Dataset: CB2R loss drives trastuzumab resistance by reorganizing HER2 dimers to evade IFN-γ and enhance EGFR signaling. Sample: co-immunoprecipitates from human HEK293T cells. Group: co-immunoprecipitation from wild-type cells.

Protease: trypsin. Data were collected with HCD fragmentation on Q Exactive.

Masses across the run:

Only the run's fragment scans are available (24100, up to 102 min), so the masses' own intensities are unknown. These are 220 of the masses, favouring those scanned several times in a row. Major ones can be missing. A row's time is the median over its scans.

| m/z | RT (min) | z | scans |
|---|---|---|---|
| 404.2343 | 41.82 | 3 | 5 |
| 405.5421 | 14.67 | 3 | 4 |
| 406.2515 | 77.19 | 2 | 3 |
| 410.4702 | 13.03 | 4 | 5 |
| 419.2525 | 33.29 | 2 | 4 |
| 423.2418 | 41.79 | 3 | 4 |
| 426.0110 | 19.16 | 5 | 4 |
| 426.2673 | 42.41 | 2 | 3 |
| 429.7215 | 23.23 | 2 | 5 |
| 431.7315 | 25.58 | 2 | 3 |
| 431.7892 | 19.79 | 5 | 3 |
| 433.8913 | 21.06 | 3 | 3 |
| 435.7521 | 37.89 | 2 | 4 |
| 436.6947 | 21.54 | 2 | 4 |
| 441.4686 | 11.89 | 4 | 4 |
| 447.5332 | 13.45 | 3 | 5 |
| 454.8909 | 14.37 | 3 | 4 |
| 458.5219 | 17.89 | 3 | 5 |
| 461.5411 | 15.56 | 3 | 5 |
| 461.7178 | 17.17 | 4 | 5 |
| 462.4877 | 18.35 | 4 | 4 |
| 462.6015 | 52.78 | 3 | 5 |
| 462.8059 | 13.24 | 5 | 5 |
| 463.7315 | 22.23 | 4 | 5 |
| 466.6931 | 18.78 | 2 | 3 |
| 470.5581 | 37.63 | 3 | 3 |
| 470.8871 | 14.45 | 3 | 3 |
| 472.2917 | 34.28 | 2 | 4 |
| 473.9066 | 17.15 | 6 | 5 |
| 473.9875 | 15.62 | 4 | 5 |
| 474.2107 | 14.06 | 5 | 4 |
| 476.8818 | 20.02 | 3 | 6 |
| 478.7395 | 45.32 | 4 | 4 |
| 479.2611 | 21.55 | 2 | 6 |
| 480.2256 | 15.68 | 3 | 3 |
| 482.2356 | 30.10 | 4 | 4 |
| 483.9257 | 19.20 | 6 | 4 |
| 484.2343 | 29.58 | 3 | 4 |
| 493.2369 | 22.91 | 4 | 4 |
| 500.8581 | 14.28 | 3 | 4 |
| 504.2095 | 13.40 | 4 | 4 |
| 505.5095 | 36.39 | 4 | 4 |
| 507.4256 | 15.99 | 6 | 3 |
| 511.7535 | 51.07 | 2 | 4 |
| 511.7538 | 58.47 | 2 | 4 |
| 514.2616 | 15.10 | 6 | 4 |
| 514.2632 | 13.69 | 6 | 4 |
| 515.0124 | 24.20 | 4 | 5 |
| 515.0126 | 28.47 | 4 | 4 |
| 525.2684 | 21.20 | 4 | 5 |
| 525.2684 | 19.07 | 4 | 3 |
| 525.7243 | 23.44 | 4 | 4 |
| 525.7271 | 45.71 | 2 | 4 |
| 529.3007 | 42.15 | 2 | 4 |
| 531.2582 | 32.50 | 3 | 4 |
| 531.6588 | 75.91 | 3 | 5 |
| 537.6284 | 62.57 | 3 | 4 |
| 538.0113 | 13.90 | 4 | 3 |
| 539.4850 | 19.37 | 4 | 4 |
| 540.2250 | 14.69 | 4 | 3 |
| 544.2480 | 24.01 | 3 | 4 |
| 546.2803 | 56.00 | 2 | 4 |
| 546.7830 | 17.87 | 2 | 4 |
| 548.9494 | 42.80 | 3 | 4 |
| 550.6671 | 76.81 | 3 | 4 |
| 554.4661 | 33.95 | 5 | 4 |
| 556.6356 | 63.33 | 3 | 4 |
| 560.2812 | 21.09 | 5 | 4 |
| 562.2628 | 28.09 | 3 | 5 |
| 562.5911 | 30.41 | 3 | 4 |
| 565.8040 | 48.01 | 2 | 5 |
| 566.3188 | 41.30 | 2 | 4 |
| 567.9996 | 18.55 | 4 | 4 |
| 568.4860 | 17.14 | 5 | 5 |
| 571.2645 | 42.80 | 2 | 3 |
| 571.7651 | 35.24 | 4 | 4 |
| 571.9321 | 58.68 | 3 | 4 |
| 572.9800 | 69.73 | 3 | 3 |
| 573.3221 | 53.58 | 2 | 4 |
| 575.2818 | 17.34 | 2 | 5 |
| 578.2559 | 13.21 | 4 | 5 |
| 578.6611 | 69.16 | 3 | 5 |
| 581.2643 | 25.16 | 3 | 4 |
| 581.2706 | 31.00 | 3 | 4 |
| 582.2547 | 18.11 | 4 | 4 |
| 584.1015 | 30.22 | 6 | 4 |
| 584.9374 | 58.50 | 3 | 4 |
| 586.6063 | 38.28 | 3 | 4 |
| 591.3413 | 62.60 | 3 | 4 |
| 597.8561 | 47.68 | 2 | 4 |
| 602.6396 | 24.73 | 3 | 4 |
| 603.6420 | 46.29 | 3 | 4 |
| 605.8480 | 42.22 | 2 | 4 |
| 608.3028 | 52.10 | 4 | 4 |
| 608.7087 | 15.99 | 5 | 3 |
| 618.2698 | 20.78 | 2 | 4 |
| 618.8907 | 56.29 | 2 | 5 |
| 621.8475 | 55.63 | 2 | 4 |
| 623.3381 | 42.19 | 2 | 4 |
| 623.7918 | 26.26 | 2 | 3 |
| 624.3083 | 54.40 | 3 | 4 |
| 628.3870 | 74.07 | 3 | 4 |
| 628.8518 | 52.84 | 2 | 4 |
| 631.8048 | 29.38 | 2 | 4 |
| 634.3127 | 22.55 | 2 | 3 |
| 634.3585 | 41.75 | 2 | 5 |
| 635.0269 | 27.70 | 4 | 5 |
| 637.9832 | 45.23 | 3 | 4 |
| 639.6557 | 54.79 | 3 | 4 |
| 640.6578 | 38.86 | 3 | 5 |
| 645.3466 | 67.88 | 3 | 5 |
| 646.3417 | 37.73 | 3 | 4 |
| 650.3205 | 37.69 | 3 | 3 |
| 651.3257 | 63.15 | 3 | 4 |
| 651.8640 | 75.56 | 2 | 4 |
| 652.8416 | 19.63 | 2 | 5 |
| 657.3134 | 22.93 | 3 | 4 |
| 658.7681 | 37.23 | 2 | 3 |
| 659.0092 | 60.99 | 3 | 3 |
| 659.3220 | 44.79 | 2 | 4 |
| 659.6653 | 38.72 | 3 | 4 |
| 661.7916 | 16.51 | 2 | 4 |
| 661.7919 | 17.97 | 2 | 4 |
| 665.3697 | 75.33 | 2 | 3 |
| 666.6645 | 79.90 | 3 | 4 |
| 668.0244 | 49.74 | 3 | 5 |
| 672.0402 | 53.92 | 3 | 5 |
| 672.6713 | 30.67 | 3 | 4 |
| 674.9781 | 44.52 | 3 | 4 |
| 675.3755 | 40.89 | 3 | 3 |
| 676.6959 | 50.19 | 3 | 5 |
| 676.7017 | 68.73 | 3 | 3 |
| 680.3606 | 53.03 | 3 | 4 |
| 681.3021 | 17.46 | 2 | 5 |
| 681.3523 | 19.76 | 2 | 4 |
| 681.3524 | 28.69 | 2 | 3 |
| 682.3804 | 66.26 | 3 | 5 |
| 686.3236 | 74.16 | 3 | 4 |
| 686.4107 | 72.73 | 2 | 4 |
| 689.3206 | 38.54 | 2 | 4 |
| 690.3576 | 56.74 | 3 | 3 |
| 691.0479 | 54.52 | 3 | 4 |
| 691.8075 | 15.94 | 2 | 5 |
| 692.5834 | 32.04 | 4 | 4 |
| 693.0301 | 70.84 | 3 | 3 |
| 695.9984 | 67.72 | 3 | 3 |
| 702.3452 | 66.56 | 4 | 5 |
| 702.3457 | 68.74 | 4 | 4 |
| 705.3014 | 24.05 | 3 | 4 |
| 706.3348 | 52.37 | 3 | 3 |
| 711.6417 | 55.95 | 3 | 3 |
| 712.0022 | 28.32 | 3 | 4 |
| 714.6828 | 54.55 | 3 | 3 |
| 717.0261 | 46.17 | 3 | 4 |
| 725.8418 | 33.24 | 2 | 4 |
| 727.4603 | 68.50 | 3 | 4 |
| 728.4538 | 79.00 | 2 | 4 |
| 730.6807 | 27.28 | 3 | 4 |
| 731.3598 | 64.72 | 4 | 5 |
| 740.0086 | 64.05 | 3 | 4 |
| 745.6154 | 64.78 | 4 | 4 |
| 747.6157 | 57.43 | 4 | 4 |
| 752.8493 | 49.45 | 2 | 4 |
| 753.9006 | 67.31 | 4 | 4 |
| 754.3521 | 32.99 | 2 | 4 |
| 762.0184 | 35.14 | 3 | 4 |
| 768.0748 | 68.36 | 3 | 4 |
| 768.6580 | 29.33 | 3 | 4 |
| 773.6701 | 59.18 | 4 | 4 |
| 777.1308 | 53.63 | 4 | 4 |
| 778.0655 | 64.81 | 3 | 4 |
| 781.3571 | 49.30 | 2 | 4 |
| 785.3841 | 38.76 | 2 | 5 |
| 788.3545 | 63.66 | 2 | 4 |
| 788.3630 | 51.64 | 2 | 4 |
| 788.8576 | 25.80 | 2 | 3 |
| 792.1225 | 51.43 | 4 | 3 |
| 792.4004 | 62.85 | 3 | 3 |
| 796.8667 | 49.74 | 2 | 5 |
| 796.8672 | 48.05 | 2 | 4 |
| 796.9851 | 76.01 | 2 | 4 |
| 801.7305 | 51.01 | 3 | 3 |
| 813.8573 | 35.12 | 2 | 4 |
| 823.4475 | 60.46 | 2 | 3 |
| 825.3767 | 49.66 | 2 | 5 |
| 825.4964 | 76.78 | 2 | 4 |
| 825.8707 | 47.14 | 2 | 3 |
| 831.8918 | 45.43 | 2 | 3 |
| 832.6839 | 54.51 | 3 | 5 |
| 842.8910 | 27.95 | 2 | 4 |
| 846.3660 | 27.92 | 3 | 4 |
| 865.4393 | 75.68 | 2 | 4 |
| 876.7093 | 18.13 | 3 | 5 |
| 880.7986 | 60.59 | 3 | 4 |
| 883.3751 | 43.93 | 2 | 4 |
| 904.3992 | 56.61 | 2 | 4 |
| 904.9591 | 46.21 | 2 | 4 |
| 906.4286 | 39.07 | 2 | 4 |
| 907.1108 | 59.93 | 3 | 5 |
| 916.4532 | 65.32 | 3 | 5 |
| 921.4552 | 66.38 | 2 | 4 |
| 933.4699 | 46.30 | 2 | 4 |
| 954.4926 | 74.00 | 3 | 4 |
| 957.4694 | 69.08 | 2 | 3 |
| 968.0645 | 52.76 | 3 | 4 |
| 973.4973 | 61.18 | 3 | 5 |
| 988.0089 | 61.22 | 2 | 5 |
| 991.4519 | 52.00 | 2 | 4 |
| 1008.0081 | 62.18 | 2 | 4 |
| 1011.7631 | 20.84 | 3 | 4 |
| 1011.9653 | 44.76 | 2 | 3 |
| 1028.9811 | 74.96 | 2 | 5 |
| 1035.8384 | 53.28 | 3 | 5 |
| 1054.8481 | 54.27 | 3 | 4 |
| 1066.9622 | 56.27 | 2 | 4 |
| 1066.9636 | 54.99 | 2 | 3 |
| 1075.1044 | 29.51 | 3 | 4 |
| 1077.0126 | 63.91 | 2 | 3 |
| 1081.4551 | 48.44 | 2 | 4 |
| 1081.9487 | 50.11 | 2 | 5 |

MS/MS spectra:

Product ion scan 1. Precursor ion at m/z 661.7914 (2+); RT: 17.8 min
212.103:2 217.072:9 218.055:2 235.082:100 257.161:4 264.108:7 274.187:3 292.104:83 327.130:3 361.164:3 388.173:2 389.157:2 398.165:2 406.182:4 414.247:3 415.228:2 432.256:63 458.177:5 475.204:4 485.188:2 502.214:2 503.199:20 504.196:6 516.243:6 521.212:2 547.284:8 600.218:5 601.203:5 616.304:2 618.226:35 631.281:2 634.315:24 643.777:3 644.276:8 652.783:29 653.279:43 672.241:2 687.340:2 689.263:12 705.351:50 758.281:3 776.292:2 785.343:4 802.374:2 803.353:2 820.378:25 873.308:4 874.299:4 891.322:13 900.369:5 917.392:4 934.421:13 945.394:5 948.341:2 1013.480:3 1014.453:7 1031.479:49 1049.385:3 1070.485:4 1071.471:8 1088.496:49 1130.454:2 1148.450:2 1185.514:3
Best match: HN(-17.03)GPNDASDGTVR 75%
Assigned peaks: 274.187 [y2 +VR], 432.256 [y4 +GT], 547.284 [y5 +D], 634.315 [y6 +S], 705.351 [y7 +A], 820.378 [y8 +D], 934.421 [y9 +N], 1031.479 [y10 +P], 516.243 [y10++], 1088.496 [y11 +G], 1185.514 [y12 +N(-17.03)], 235.082 [b2 +HN(-17.03)], 292.104 [b3 +G], 389.157 [b4 +P], 503.199 [b5 +N], 618.226 [b6 +D], 689.263 [b7 +A], 776.292 [b8 +S], 891.322 [b9 +D], 948.341 [b10 +G], 1049.385 [b11 +T], 1148.450 [b12 +V], 257.161 [y2-NH3], 414.247 [y4-H2O], 415.228 [y4-NH3], 616.304 [y6-H2O], 687.340 [y7-H2O], 802.374 [y8-H2O], 803.353 [y8-NH3], 917.392 [y9-NH3], 1014.453 [y10-NH3], 1070.485 [y11-H2O], 1071.471 [y11-NH3], 217.072 [b2-H2O], 218.055 [b2-NH3], 485.188 [b5-H2O], 600.218 [b6-H2O], 601.203 [b6-NH3], 672.241 [b7-NH3], 758.281 [b8-H2O], 873.308 [b9-H2O], 874.299 [b9-NH3], 1130.454 [b12-H2O], 264.108 [a3], 361.164 [a4], 475.204 [a5], 652.783 [p-H2O++], 653.279 [p-NH3++], 212.103 [internal PN], 327.130 [internal PND], 398.165 [internal PNDA]

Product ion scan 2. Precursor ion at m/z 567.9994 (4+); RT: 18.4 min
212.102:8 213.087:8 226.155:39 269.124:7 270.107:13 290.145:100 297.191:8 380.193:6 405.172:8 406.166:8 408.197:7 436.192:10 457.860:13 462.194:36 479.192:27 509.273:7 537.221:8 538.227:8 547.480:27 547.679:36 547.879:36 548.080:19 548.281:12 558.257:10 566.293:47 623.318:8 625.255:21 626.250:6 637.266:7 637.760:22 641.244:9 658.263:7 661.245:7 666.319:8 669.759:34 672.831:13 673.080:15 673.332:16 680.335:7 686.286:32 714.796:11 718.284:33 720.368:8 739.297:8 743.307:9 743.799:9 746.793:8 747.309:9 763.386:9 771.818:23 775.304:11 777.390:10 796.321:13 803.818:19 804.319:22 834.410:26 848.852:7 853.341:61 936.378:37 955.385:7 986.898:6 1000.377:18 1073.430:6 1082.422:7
Best match: APKPDGPGGGPGGSHM(+15.99)GGNYGDDR 99%
Assigned peaks: 290.145 [y2 +DR], 405.172 [y3 +D], 462.194 [y4 +G], 625.255 [y5 +Y], 739.297 [y6 +N], 796.321 [y7 +G], 853.341 [y8 +G], 1000.377 [y9 +M(+15.99)], 641.244 [y12++ +GSH], 669.759 [y13++ +G], 718.284 [y14++ +P], 479.192 [y14+++], 746.793 [y15++ +G], 775.304 [y16++ +G], 803.818 [y17++ +G], 986.898 [y21++], 658.263 [y21+++], 297.191 [b3 +APK], 509.273 [b5 +PD], 566.293 [b6 +G], 720.368 [b8 +PG], 777.390 [b9 +G], 834.410 [b10 +G], 936.378 [y9-CH4SO], 1073.430 [y10-CH4SO], 637.760 [y13-CH4SO++], 661.245 [y13-NH3++], 686.286 [y14-CH4SO++], 714.796 [y15-CH4SO++], 743.307 [y16-CH4SO++], 771.818 [y17-CH4SO++], 548.281 [b6-H2O], 380.193 [b9-H2O++], 558.257 [b14-NH3++], 212.102 [internal GPG], 213.087 [internal PD], 226.155 [internal PK], 269.124 [internal GPGG], 270.107 [internal PDG], 436.192 [internal PGGSH], 804.319 [y17++ M+1]

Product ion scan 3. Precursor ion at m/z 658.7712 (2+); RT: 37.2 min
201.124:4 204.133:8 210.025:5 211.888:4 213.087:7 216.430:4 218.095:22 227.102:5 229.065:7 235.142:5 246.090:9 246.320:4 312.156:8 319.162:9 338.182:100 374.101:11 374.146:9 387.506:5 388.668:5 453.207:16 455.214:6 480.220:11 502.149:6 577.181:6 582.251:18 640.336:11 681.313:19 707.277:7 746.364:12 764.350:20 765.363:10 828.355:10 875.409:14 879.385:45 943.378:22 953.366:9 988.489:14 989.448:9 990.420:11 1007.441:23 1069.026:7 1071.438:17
Best match: NMQDM(+15.99)VEDYR 99%
Assigned peaks: 338.182 [y2 +YR], 453.207 [y3 +D], 582.251 [y4 +E], 681.313 [y5 +V], 828.355 [y6 +M(+15.99)], 943.378 [y7 +D], 1071.438 [y8 +Q], 246.090 [b2 +NM], 374.146 [b3 +Q], 764.350 [y6-CH4SO], 879.385 [y7-CH4SO], 1007.441 [y8-CH4SO], 229.065 [b2-NH3], 218.095 [a2]

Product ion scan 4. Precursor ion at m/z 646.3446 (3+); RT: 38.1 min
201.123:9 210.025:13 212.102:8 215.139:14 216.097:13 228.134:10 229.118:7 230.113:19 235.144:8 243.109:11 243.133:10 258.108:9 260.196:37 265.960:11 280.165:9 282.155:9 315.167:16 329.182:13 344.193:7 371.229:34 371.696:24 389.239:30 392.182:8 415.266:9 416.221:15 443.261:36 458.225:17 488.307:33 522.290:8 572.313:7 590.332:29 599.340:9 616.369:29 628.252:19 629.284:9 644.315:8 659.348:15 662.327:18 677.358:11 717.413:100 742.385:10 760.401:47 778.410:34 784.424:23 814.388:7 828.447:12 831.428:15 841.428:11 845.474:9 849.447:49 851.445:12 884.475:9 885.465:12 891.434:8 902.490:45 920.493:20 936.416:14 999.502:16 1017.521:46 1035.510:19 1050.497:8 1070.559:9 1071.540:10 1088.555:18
Best match: KSQVFSTAADGQTQVEIK 90%
Assigned peaks: 260.196 [y2 +IK], 389.239 [y3 +E], 488.307 [y4 +V], 616.369 [y5 +Q], 717.413 [y6 +T], 845.474 [y7 +Q], 902.490 [y8 +G], 1017.521 [y9 +D], 1088.555 [y10 +A], 344.193 [b3 +KSQ], 443.261 [b4 +V], 590.332 [b5 +F], 677.358 [b6 +S], 778.410 [b7 +T], 849.447 [b8 +A], 1035.510 [b10 +AD], 371.229 [y3-H2O], 599.340 [y5-NH3], 828.447 [y7-NH3], 884.475 [y8-H2O], 885.465 [y8-NH3], 999.502 [y9-H2O], 1071.540 [y10-NH3], 572.313 [b5-H2O], 659.348 [b6-H2O], 760.401 [b7-H2O], 831.428 [b8-H2O], 416.221 [b8-H2O++], 415.266 [a4], 201.123 [internal VE-CO], 212.102 [internal QT-H2O], 215.139 [internal EI-CO], 216.097 [internal SQ], 228.134 [internal QV], 229.118 [internal VE], 230.113 [internal QT], 243.133 [internal EI], 258.108 [internal AAD], 315.167 [internal SQV], 329.182 [internal TQV], 458.225 [internal TQVE]

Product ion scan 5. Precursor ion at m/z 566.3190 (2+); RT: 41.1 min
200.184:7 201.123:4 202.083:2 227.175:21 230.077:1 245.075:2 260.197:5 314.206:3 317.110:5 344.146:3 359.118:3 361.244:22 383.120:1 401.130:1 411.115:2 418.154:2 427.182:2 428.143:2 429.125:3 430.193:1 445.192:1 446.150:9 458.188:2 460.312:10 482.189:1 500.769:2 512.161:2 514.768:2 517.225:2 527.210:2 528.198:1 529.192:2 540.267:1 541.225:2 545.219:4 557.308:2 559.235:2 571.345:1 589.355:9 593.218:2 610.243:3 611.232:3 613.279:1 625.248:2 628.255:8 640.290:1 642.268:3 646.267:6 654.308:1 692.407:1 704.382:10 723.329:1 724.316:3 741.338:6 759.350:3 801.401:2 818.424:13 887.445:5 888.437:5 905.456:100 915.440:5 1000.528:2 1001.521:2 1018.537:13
Best match: LLSNDEVTIK 99%
Assigned peaks: 260.197 [y2 +IK], 361.244 [y3 +T], 460.312 [y4 +V], 589.355 [y5 +E], 704.382 [y6 +D], 818.424 [y7 +N], 905.456 [y8 +S], 1018.537 [y9 +L], 227.175 [b2 +LL], 314.206 [b3 +S], 571.345 [y5-H2O], 801.401 [y7-NH3], 887.445 [y8-H2O], 888.437 [y8-NH3], 1000.528 [y9-H2O], 1001.521 [y9-NH3], 500.769 [y9-H2O++], 654.308 [b6-H2O], 557.308 [p-H2O++], 201.123 [internal LS], 202.083 [internal SN], 230.077 [internal ND], 245.075 [internal DE], 317.110 [internal SND], 344.146 [internal DEV], 359.118 [internal NDE], 430.193 [internal LSND], 445.192 [internal DEVT], 446.150 [internal SNDE], 458.188 [internal NDEV]

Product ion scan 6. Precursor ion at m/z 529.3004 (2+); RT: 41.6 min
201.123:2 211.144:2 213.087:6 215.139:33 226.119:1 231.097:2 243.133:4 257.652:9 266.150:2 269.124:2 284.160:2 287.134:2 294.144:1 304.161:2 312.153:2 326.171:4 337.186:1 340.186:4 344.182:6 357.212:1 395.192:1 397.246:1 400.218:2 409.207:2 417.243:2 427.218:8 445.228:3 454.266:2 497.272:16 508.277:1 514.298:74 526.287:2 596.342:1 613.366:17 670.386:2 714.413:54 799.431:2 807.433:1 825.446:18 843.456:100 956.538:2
Best match: TLETVPLER 99%
Assigned peaks: 304.161 [y2 +ER], 417.243 [y3 +L], 514.298 [y4 +P], 257.652 [y4++], 613.366 [y5 +V], 714.413 [y6 +T], 843.456 [y7 +E], 956.538 [y8 +L], 215.139 [b2 +TL], 344.182 [b3 +E], 445.228 [b4 +T], 287.134 [y2-NH3], 400.218 [y3-NH3], 497.272 [y4-NH3], 596.342 [y5-NH3], 825.446 [y7-H2O], 326.171 [b3-H2O], 427.218 [b4-H2O], 526.287 [b5-H2O], 201.123 [internal TV], 211.144 [internal PL], 213.087 [internal ET-H2O], 231.097 [internal ET], 243.133 [internal LE], 340.186 [internal PLE]

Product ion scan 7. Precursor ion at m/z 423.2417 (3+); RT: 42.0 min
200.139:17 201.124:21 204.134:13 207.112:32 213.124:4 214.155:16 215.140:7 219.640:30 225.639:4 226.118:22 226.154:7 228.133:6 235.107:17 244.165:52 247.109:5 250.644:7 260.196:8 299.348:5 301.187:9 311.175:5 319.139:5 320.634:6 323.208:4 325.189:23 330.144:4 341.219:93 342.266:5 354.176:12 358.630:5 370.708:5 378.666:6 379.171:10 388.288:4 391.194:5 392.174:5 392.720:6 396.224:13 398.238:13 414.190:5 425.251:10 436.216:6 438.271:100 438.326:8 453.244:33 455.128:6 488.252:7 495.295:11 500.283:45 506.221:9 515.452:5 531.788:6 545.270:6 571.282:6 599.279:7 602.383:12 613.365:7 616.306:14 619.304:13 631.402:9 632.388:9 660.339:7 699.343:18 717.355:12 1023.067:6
Best match: (+57.02)-APQVYTIPPPK 70%
Assigned peaks: 244.165 [y2 +PK], 341.219 [y3 +P], 438.271 [y4 +P], 219.640 [y4++], 226.118 [b2 +(+57.02)-AP], 354.176 [b3 +Q], 453.244 [b4 +V], 616.306 [b5 +Y], 717.355 [b6 +T], 226.154 [y2-H2O], 323.208 [y3-H2O], 436.216 [b4-NH3], 599.279 [b5-NH3], 699.343 [b6-H2O], 425.251 [a4], 200.139 [internal QV-CO], 215.140 [internal TI], 228.133 [internal QV], 325.189 [internal PQV], 391.194 [internal QVY], 488.252 [internal PQVY]

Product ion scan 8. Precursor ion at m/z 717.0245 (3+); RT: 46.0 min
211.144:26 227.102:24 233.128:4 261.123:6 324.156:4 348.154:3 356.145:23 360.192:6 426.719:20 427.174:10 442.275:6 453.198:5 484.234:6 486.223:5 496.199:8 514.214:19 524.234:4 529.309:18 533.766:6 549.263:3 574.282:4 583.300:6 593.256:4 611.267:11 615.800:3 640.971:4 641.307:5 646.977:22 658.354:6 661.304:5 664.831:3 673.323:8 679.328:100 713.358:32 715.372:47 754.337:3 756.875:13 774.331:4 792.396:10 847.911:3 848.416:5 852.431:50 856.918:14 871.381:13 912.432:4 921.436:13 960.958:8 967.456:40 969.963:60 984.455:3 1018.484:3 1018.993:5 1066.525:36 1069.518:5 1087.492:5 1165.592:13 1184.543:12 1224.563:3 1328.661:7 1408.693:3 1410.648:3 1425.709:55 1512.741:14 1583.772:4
Best match: LPPEEASPYVVDHGESGPLR 99%
Assigned peaks: 442.275 [y4], 529.309 [y5 +S], 658.354 [y6 +E], 715.372 [y7 +G], 852.431 [y8 +H], 426.719 [y8++], 967.456 [y9 +D], 484.234 [y9++], 1066.525 [y10 +V], 533.766 [y10++], 1165.592 [y11 +V], 583.300 [y11++], 1328.661 [y12 +Y], 664.831 [y12++], 1425.709 [y13 +P], 713.358 [y13++], 1512.741 [y14 +S], 756.875 [y14++], 1583.772 [y15 +A], 792.396 [y15++], 856.918 [y16++ +E], 921.436 [y17++ +E], 969.963 [y18++ +P], 646.977 [y18+++], 1018.484 [y19++ +P], 679.328 [y19+++], 211.144 [b2 +LP], 984.455 [b9], 1408.693 [y13-NH3], 847.911 [y16-H2O++], 912.432 [y17-H2O++], 960.958 [y18-H2O++], 227.102 [internal PE], 233.128 [internal PY-CO], 261.123 [internal PY], 324.156 [internal PPE], 348.154 [internal SPY], 356.145 [internal PEE], 360.192 [internal PYV], 453.198 [internal PPEE], 514.214 [internal PEEAS], 524.234 [internal PPEEA], 574.282 [internal PYVVD], 611.267 [internal PPEEAS], 848.416 [y16-H2O++ M+1], 1018.993 [y19++ M+1]

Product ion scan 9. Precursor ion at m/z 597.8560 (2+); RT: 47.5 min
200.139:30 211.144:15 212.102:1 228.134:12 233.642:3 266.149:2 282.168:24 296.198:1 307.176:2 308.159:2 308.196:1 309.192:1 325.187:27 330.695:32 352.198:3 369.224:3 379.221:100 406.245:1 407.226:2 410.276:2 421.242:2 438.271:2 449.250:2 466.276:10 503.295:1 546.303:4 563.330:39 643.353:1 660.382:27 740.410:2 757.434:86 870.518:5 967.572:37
Best match: NLPLPPPPPPR 99%
Assigned peaks: 369.224 [y3 +PPR], 466.276 [y4 +P], 563.330 [y5 +P], 282.168 [y5++], 660.382 [y6 +P], 330.695 [y6++], 757.434 [y7 +P], 379.221 [y7++], 870.518 [y8 +L], 967.572 [y9 +P], 228.134 [b2 +NL], 325.187 [b3 +P], 438.271 [b4 +L], 352.198 [y3-NH3], 449.250 [y4-NH3], 546.303 [y5-NH3], 643.353 [y6-NH3], 740.410 [y7-NH3], 307.176 [b3-H2O], 308.159 [b3-NH3], 421.242 [b4-NH3], 200.139 [a2], 410.276 [a4], 211.144 [internal LP], 308.196 [internal PLP]

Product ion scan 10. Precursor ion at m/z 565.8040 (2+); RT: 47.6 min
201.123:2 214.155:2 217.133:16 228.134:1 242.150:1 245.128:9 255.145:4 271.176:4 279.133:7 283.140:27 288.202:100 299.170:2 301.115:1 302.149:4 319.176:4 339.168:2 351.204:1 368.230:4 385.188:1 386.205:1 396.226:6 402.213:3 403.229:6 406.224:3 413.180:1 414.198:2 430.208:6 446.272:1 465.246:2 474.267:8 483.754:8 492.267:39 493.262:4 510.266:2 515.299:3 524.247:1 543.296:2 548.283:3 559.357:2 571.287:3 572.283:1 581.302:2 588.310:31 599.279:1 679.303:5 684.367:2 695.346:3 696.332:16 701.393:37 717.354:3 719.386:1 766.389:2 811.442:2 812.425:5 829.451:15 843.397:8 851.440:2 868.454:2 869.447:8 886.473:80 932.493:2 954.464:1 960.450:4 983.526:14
Best match: FPGQLNADLR 99%
Assigned peaks: 288.202 [y2 +LR], 403.229 [y3 +D], 474.267 [y4 +A], 588.310 [y5 +N], 701.393 [y6 +L], 351.204 [y6++], 829.451 [y7 +Q], 886.473 [y8 +G], 983.526 [y9 +P], 492.267 [y9++], 245.128 [b2 +FP], 302.149 [b3 +G], 430.208 [b4 +Q], 543.296 [b5 +L], 843.397 [b8 +NAD], 271.176 [y2-NH3], 386.205 [y3-NH3], 571.287 [y5-NH3], 684.367 [y6-NH3], 811.442 [y7-H2O], 812.425 [y7-NH3], 406.224 [y7-H2O++], 869.447 [y8-NH3], 483.754 [y9-NH3++], 413.180 [b4-NH3], 217.133 [a2], 402.213 [a4], 515.299 [a5], 214.155 [internal QL-CO], 228.134 [internal LN], 242.150 [internal QL], 283.140 [internal PGQ], 299.170 [internal GQL], 301.115 [internal NAD], 396.226 [internal PGQL], 414.198 [internal LNAD], 510.266 [internal PGQLN], 581.302 [internal PGQLNA]

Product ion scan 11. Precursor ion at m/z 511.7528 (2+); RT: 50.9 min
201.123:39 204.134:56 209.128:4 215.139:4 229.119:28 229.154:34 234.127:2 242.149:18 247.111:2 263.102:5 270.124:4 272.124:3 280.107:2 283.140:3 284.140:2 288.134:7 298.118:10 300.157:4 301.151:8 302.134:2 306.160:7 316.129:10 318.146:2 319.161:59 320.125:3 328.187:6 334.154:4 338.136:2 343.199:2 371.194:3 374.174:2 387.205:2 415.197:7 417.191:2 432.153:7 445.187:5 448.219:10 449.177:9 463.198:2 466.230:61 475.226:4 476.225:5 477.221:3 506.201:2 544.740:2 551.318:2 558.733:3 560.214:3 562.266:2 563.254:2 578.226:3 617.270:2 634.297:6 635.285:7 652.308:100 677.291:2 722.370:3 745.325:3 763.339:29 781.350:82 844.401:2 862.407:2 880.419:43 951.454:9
Best match: AAVEWFDGK 99%
Assigned peaks: 204.134 [y2 +GK], 319.161 [y3 +D], 466.230 [y4 +F], 652.308 [y5 +W], 781.350 [y6 +E], 880.419 [y7 +V], 951.454 [y8 +A], 242.149 [b3 +AAV], 371.194 [b4 +E], 301.151 [y3-H2O], 302.134 [y3-NH3], 448.219 [y4-H2O], 634.297 [y5-H2O], 635.285 [y5-NH3], 318.146 [y5-NH3++], 763.339 [y6-H2O], 862.407 [y7-H2O], 343.199 [a4], 201.123 [internal VE-CO], 229.119 [internal VE], 263.102 [internal FD], 288.134 [internal EW-CO], 298.118 [internal EW-H2O], 300.157 [internal AVE], 306.160 [internal WF-CO], 316.129 [internal EW], 320.125 [internal FDG], 334.154 [internal WF], 415.197 [internal VEW], 445.187 [internal EWF-H2O], 463.198 [internal EWF], 506.201 [internal WFDG], 562.266 [internal VEWF], 578.226 [internal EWFD]

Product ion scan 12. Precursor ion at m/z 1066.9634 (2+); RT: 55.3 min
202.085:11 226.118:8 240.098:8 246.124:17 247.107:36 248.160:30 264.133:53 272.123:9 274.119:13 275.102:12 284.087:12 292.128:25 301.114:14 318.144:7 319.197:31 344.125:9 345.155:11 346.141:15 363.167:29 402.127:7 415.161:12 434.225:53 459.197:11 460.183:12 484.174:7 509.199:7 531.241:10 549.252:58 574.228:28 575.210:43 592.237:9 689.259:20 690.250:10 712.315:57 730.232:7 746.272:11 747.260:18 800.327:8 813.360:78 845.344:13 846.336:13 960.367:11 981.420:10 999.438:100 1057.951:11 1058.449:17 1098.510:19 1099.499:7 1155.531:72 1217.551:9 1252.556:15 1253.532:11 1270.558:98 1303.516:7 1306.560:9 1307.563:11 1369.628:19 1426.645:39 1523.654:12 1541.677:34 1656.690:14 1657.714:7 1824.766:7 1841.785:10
Best match: QYANDN(+0.98)GVDGVWTYDDATK 99%
Assigned peaks: 248.160 [y2 +TK], 319.197 [y3 +A], 434.225 [y4 +D], 549.252 [y5 +D], 712.315 [y6 +Y], 813.360 [y7 +T], 999.438 [y8 +W], 1098.510 [y9 +V], 1155.531 [y10 +G], 1270.558 [y11 +D], 1369.628 [y12 +V], 1426.645 [y13 +G], 1541.677 [y14 +N(+0.98)], 1656.690 [y15 +D], 1841.785 [y17 +AN], 292.128 [b2 +QY], 363.167 [b3 +A], 592.237 [b5 +ND], 531.241 [y5-H2O], 1252.556 [y11-H2O], 1253.532 [y11-NH3], 1523.654 [y14-H2O], 1824.766 [y17-NH3], 274.119 [b2-H2O], 275.102 [b2-NH3], 345.155 [b3-H2O], 346.141 [b3-NH3], 459.197 [b4-H2O], 460.183 [b4-NH3], 574.228 [b5-H2O], 575.210 [b5-NH3], 689.259 [b6-H2O], 746.272 [b7-H2O], 747.260 [b7-NH3], 845.344 [b8-H2O], 960.367 [b9-H2O], 1303.516 [b12-NH3], 264.133 [a2], 1057.951 [p-H2O++], 1058.449 [p-NH3++], 272.123 [internal N(+0.98)GV], 301.114 [internal AND], 402.127 [internal NDN(+0.98)G]

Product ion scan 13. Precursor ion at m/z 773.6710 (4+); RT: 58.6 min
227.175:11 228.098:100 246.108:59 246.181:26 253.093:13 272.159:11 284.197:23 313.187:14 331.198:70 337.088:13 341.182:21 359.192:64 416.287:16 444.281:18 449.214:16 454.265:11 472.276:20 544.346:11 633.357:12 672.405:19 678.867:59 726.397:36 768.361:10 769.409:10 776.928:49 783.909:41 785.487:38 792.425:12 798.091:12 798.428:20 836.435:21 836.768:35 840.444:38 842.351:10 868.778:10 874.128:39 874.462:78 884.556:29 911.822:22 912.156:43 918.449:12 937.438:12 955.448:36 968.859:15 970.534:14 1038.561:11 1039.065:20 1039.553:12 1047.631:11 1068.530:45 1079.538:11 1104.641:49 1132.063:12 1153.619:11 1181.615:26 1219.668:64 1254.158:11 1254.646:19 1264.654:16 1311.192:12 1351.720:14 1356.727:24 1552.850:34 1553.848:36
Best match: STGLILDSGATHTTAIPVHDGYVLQQGIVK 99%
Assigned peaks: 246.181 [y2 +VK], 416.287 [y4 +GI], 544.346 [y5 +Q], 672.405 [y6 +Q], 785.487 [y7 +L], 884.556 [y8 +V], 1104.641 [y10 +GY], 1219.668 [y11 +D], 1356.727 [y12 +H], 678.867 [y12++], 1552.850 [y14 +PV], 776.928 [y14++], 1038.561 [y19++], 726.397 [y20+++ +T], 798.091 [y23+++ +SGA], 1254.158 [y24++ +D], 836.435 [y24+++], 874.128 [y25+++ +L], 911.822 [y26+++ +I], 246.108 [b3 +STG], 359.192 [b4 +L], 472.276 [b5 +I], 228.098 [b3-H2O], 341.182 [b4-H2O], 454.265 [b5-H2O], 331.198 [a4], 444.281 [a5], 769.409 [p-NH3++++], 227.175 [internal LI], 253.093 [internal HD], 272.159 [internal TGL], 284.197 [internal GLI], 449.214 [internal PVHD], 798.428 [y23+++ M+1], 836.768 [y24+++ M+1], 874.462 [y25+++ M+1], 912.156 [y26+++ M+1], 1039.065 [y19++ M+1], 1553.848 [y14 M+1]

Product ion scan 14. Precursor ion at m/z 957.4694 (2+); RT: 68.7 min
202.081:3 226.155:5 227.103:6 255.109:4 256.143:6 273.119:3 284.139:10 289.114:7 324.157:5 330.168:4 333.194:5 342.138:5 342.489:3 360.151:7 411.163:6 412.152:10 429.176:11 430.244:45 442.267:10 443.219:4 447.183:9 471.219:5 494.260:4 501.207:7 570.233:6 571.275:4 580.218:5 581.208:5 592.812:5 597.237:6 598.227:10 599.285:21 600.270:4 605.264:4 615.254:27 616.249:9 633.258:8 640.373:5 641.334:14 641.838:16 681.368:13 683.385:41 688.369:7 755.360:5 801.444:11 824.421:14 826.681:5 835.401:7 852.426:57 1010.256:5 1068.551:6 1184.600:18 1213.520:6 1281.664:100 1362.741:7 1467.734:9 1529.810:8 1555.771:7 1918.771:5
Best match: SSNASWPPEFQPGVPWK 99%
Assigned peaks: 333.194 [y2 +WK], 430.244 [y3 +P], 683.385 [y6 +PGV], 1184.600 [y10], 592.812 [y10++], 1281.664 [y11 +P], 641.334 [y11++], 1467.734 [y12 +W], 289.114 [b3 +SSN], 360.151 [b4 +A], 447.183 [b5 +S], 633.258 [b6 +W], 342.138 [b4-H2O], 429.176 [b5-H2O], 615.254 [b6-H2O], 1213.520 [b11-H2O], 605.264 [a6], 202.081 [internal SN], 227.103 [internal PE], 255.109 [internal SNA-H2O], 256.143 [internal WP-CO], 273.119 [internal SNA], 284.139 [internal WP], 324.157 [internal PPE], 599.285 [internal PPEFQ], 641.838 [y11++ M+1]

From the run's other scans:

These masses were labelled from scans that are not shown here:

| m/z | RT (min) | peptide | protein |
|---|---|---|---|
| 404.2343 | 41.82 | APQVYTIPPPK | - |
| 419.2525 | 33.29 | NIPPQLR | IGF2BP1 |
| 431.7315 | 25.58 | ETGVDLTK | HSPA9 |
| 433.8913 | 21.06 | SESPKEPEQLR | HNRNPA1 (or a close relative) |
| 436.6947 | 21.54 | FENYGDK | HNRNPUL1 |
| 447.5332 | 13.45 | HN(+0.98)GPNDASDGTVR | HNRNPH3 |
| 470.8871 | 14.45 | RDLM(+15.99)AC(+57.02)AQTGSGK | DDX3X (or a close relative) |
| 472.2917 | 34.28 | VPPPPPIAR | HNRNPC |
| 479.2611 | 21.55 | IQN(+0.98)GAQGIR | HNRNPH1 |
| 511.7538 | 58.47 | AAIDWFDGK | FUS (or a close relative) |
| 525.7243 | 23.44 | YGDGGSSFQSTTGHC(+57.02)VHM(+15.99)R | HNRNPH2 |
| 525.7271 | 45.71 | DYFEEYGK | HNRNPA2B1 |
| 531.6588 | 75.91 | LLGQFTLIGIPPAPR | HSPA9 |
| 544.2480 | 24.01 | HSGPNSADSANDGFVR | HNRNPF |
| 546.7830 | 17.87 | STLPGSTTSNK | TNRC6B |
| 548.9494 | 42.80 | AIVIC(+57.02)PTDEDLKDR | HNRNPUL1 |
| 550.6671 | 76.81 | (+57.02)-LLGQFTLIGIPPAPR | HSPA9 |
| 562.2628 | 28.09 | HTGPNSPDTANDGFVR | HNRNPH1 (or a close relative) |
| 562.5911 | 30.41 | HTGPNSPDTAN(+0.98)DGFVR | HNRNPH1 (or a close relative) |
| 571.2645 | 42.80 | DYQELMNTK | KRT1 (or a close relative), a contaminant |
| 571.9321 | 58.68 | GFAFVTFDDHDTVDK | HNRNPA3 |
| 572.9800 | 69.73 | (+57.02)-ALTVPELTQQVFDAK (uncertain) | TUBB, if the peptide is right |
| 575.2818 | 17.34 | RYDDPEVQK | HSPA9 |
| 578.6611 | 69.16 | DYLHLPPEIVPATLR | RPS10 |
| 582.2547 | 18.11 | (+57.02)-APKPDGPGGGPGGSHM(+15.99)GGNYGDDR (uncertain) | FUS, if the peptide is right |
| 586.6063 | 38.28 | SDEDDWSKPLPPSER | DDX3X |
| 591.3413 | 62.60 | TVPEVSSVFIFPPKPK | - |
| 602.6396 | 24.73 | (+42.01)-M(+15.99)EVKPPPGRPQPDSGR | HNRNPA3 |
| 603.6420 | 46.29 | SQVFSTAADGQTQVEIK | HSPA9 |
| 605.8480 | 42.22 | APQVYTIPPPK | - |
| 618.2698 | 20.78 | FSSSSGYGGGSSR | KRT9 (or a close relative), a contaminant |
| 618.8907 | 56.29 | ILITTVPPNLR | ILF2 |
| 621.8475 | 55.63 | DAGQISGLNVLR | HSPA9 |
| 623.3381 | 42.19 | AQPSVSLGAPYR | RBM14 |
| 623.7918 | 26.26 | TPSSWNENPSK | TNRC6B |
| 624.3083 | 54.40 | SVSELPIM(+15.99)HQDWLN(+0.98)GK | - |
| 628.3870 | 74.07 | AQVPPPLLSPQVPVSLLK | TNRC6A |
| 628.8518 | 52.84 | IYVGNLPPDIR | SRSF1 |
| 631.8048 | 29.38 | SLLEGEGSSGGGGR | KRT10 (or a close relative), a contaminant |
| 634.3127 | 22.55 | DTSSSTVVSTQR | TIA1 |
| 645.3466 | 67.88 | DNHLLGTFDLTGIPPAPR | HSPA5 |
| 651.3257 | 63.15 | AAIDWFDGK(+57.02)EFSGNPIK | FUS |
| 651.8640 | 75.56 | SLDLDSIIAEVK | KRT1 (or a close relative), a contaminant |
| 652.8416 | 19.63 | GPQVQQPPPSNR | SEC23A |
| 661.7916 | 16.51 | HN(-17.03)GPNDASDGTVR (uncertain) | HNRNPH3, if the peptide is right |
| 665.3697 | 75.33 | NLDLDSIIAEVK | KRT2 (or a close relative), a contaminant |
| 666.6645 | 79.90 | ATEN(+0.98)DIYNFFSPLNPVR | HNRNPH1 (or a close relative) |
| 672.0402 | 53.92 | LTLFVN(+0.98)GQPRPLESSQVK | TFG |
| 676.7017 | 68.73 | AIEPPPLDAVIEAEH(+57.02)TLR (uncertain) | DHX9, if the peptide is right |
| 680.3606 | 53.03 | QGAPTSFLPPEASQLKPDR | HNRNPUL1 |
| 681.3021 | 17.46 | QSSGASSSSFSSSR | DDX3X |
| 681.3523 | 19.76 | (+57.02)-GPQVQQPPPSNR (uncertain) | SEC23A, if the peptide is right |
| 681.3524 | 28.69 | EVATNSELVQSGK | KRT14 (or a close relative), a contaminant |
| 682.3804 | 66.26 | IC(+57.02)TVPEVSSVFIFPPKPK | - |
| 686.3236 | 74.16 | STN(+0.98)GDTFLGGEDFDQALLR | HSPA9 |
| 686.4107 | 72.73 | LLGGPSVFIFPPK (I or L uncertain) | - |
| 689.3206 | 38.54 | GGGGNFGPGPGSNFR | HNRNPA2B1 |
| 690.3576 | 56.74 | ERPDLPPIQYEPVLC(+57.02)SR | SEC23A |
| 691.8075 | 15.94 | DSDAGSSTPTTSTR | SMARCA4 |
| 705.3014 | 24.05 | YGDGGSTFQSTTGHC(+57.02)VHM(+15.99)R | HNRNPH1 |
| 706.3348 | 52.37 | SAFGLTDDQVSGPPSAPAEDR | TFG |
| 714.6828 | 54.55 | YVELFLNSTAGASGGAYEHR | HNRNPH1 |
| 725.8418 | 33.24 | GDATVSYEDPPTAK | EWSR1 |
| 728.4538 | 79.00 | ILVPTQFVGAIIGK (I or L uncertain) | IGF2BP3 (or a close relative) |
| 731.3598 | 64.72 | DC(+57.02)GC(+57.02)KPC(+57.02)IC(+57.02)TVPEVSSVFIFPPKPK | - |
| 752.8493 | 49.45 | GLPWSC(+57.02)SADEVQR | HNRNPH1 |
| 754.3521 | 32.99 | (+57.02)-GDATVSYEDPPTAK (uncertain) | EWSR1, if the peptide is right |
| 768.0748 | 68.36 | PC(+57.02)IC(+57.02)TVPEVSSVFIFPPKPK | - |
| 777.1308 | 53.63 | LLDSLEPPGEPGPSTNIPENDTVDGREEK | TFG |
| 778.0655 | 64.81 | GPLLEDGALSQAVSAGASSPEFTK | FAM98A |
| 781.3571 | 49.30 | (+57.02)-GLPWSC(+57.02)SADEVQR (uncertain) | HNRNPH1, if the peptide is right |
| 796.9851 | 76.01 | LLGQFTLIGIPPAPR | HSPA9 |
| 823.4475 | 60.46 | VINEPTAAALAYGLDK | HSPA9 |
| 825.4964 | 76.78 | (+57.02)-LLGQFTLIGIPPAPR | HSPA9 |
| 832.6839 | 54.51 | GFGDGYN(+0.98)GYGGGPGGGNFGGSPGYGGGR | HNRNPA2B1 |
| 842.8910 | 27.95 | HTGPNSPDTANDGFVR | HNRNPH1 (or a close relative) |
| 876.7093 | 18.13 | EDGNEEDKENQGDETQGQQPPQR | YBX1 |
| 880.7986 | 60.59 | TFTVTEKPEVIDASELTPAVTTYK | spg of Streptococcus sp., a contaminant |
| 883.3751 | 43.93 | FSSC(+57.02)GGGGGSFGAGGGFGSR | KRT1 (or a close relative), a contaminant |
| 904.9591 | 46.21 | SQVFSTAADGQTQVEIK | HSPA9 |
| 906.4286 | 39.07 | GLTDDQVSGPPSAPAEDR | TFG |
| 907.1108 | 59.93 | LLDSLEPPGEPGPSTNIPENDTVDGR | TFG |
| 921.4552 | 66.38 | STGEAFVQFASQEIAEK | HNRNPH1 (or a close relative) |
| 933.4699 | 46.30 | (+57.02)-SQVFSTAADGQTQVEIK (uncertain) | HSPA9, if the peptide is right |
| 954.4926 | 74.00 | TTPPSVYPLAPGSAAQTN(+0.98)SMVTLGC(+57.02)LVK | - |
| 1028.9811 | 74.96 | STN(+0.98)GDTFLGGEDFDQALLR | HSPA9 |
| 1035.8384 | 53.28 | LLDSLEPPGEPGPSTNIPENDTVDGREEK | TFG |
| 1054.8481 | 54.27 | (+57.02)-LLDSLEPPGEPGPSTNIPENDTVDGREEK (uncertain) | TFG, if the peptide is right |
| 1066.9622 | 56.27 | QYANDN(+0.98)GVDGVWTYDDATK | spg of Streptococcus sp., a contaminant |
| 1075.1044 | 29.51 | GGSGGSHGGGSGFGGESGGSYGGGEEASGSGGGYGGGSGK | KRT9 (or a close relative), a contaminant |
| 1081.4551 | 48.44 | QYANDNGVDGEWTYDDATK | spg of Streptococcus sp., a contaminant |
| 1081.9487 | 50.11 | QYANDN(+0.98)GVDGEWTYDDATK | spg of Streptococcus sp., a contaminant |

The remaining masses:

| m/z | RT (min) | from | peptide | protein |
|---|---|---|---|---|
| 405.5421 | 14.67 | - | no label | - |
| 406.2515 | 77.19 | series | likely an ethoxylated polymer, in a series with steps of C2H4O | - |
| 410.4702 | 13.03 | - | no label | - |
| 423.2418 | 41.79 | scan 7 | (+57.02)-APQVYTIPPPK (uncertain) | - |
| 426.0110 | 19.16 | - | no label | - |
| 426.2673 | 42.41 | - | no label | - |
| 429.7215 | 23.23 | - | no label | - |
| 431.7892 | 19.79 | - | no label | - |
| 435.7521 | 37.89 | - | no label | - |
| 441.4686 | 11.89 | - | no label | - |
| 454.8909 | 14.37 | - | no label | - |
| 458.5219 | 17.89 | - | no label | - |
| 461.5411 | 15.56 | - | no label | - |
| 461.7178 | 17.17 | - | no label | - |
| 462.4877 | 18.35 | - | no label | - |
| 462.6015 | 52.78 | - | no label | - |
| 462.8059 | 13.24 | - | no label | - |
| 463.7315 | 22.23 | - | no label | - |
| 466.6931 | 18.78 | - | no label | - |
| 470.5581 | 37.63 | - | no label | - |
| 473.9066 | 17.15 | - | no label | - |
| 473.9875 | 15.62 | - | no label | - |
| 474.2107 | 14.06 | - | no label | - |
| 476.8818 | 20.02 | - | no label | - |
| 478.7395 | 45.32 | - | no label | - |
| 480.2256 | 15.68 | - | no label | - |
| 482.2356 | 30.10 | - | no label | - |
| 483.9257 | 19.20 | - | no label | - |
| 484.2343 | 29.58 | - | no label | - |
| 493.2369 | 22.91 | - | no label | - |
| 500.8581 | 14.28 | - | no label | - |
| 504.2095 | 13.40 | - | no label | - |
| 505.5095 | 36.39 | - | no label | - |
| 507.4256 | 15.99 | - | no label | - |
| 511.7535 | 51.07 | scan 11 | AAVEWFDGK | EWSR1 |
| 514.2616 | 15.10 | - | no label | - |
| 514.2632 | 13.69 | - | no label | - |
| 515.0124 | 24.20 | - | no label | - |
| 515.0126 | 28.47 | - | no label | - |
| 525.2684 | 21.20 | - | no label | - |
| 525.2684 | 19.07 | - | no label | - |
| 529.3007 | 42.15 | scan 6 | TLETVPLER | HNRNPA2B1 |
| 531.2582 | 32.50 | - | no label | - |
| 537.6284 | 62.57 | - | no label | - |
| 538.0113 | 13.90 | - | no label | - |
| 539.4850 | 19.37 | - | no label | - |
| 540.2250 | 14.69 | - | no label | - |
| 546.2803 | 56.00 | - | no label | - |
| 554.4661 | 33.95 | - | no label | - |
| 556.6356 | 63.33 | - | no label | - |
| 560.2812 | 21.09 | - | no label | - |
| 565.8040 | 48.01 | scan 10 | FPGQLNADLR | TUBB (or a close relative) |
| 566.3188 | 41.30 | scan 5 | LLSNDEVTIK | TFG |
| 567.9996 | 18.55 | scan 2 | APKPDGPGGGPGGSHM(+15.99)GGNYGDDR | FUS |
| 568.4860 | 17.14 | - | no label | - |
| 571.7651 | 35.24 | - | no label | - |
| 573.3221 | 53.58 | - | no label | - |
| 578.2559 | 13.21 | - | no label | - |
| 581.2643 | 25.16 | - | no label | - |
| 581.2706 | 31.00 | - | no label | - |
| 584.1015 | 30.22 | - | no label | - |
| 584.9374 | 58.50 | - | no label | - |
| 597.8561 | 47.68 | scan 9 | NLPLPPPPPPR | HNRNPK |
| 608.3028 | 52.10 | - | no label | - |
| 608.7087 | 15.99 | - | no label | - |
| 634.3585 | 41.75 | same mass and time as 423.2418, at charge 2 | (+57.02)-APQVYTIPPPK (uncertain) | - |
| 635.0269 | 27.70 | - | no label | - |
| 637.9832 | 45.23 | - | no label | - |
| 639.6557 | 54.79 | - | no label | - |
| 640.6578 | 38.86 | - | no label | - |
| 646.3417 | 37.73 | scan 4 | KSQVFSTAADGQTQVEIK | HSPA9 |
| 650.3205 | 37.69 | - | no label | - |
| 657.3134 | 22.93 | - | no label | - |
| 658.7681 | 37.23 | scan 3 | NMQDM(+15.99)VEDYR | KRT1 (or a close relative), a contaminant |
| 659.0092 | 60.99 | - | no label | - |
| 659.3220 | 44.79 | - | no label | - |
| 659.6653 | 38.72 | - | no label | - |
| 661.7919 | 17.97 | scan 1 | HN(-17.03)GPNDASDGTVR (uncertain) | HNRNPH3, if the peptide is right |
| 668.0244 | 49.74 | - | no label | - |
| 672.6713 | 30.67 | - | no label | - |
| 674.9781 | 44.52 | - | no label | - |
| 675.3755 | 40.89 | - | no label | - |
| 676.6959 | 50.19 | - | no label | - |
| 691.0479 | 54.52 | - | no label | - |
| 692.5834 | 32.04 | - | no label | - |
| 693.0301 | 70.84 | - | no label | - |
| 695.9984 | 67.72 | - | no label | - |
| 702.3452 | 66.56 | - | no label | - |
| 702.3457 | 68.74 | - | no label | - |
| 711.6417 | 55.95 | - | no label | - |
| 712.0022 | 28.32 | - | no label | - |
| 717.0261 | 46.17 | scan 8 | LPPEEASPYVVDHGESGPLR | SEC24C |
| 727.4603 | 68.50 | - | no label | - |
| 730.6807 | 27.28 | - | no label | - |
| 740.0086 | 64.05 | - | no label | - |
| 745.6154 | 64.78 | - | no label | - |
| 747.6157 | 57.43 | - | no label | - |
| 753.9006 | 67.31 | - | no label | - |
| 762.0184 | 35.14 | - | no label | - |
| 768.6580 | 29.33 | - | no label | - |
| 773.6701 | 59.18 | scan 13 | STGLILDSGATHTTAIPVHDGYVLQQGIVK | ACTL6A |
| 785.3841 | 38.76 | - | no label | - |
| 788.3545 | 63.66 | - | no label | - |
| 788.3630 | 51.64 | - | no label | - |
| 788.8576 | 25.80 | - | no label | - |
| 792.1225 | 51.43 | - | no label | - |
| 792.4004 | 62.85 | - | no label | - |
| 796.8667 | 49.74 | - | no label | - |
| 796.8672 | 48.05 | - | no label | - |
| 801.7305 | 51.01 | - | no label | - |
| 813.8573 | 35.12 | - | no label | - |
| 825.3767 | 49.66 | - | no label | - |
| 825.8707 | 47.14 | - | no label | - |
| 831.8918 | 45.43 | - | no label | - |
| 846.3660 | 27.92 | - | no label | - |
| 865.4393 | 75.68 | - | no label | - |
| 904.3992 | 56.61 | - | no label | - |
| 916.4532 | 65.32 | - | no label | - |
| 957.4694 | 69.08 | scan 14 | SSNASWPPEFQPGVPWK | TNRC6B |
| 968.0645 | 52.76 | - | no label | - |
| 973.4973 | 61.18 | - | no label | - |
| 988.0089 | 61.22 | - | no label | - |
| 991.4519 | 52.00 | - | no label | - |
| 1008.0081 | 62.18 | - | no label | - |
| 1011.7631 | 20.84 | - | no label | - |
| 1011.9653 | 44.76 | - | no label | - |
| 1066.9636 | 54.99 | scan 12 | QYANDN(+0.98)GVDGVWTYDDATK | spg of Streptococcus sp., a contaminant |
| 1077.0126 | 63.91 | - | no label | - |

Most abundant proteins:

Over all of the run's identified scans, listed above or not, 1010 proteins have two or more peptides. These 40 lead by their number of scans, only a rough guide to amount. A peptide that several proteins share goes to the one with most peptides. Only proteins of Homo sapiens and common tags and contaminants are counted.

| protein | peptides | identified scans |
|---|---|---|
| Stress-70 protein, mitochondrial (HSPA9, P38646) | 48 | 243 |
| Heterogeneous nuclear ribonucleoprotein H (HNRNPH1, P31943) | 28 | 168 |
| Heterogeneous nuclear ribonucleoprotein U-like protein 1 (HNRNPUL1, Q9BUJ2) | 44 | 149 |
| ATP-dependent RNA helicase DDX3X (DDX3X, O00571) | 51 | 144 |
| Heterogeneous nuclear ribonucleoproteins A2/B1 (HNRNPA2B1, P22626) | 30 | 139 |
| Keratin, type II cytoskeletal 1 (KRT1, P04264), a common contaminant | 67 | 138 |
| Trinucleotide repeat-containing gene 6B protein (TNRC6B, Q9UPQ9) | 72 | 135 |
| Protein TFG (TFG, Q92734) | 35 | 132 |
| Protein transport protein Sec16A (SEC16A, O15027) | 74 | 120 |
| Keratin, type I cytoskeletal 10 (KRT10, P13645), a common contaminant | 47 | 103 |
| Heat shock 70 kDa protein 1A (HSPA1A, P0DMV8) | 34 | 102 |
| Heat shock cognate 71 kDa protein (HSPA8, P11142) | 33 | 98 |
| Keratin, type I cytoskeletal 9 (KRT9, P35527), a common contaminant | 48 | 96 |
| RNA-binding protein FUS (FUS, P35637) | 24 | 89 |
| Tubulin beta chain (TUBB, P07437) | 32 | 74 |
| Keratin, type II cytoskeletal 2 epidermal (KRT2, P35908), a common contaminant | 41 | 71 |
| Heterogeneous nuclear ribonucleoprotein U (HNRNPU, Q00839) | 37 | 67 |
| Protein transport protein Sec23A (SEC23A, Q15436) | 31 | 67 |
| RNA-binding protein EWS (EWSR1, Q01844) | 21 | 65 |
| ATP-dependent RNA helicase A (DHX9, Q08211) | 38 | 61 |
| Endoplasmic reticulum chaperone BiP (HSPA5, P11021) | 31 | 60 |
| Albumin (ALB, P02769, Bos taurus), a common contaminant | 39 | 57 |
| Protein argonaute-2 (AGO2, Q9UKV8) | 35 | 57 |
| Polyadenylate-binding protein 1 (PABPC1, P11940) | 32 | 56 |
| RNA-binding protein 14 (RBM14, Q96PK6) | 29 | 56 |
| Protein transport protein Sec24C (SEC24C, P53992) | 29 | 56 |
| Probable ATP-dependent RNA helicase DDX5 (DDX5, P17844) | 28 | 54 |
| Tubulin alpha-1B chain (TUBA1B, P68363) (or a close relative) | 20 | 54 |
| Clathrin heavy chain 1 (CLTC, Q00610) | 41 | 53 |
| Heterogeneous nuclear ribonucleoprotein H3 (HNRNPH3, P31942) | 15 | 53 |
| Immunoglobulin G-binding protein G (spg, P06654, Streptococcus sp.), a common contaminant | 12 | 52 |
| Heterogeneous nuclear ribonucleoprotein A3 (HNRNPA3, P51991) | 15 | 51 |
| Protein transport protein Sec24B (SEC24B, O95487) | 28 | 50 |
| Insulin-like growth factor 2 mRNA-binding protein 1 (IGF2BP1, Q9NZI8) | 20 | 50 |
| Nucleolysin TIAR (TIAL1, Q01085) | 21 | 48 |
| SWI/SNF-related matrix-associated actin-dependent regulator of chromatin subfamily A member 4 (SMARCA4, P51532) | 36 | 47 |
| Trinucleotide repeat-containing gene 6A protein (TNRC6A, Q8NDV7) | 36 | 47 |
| Heat shock protein HSP 90-beta (HSP90AB1, P08238) | 34 | 47 |
| Histone-arginine methyltransferase CARM1 (CARM1, Q86X55) | 23 | 47 |
| Heterogeneous nuclear ribonucleoprotein A1 (HNRNPA1, P09651) | 17 | 47 |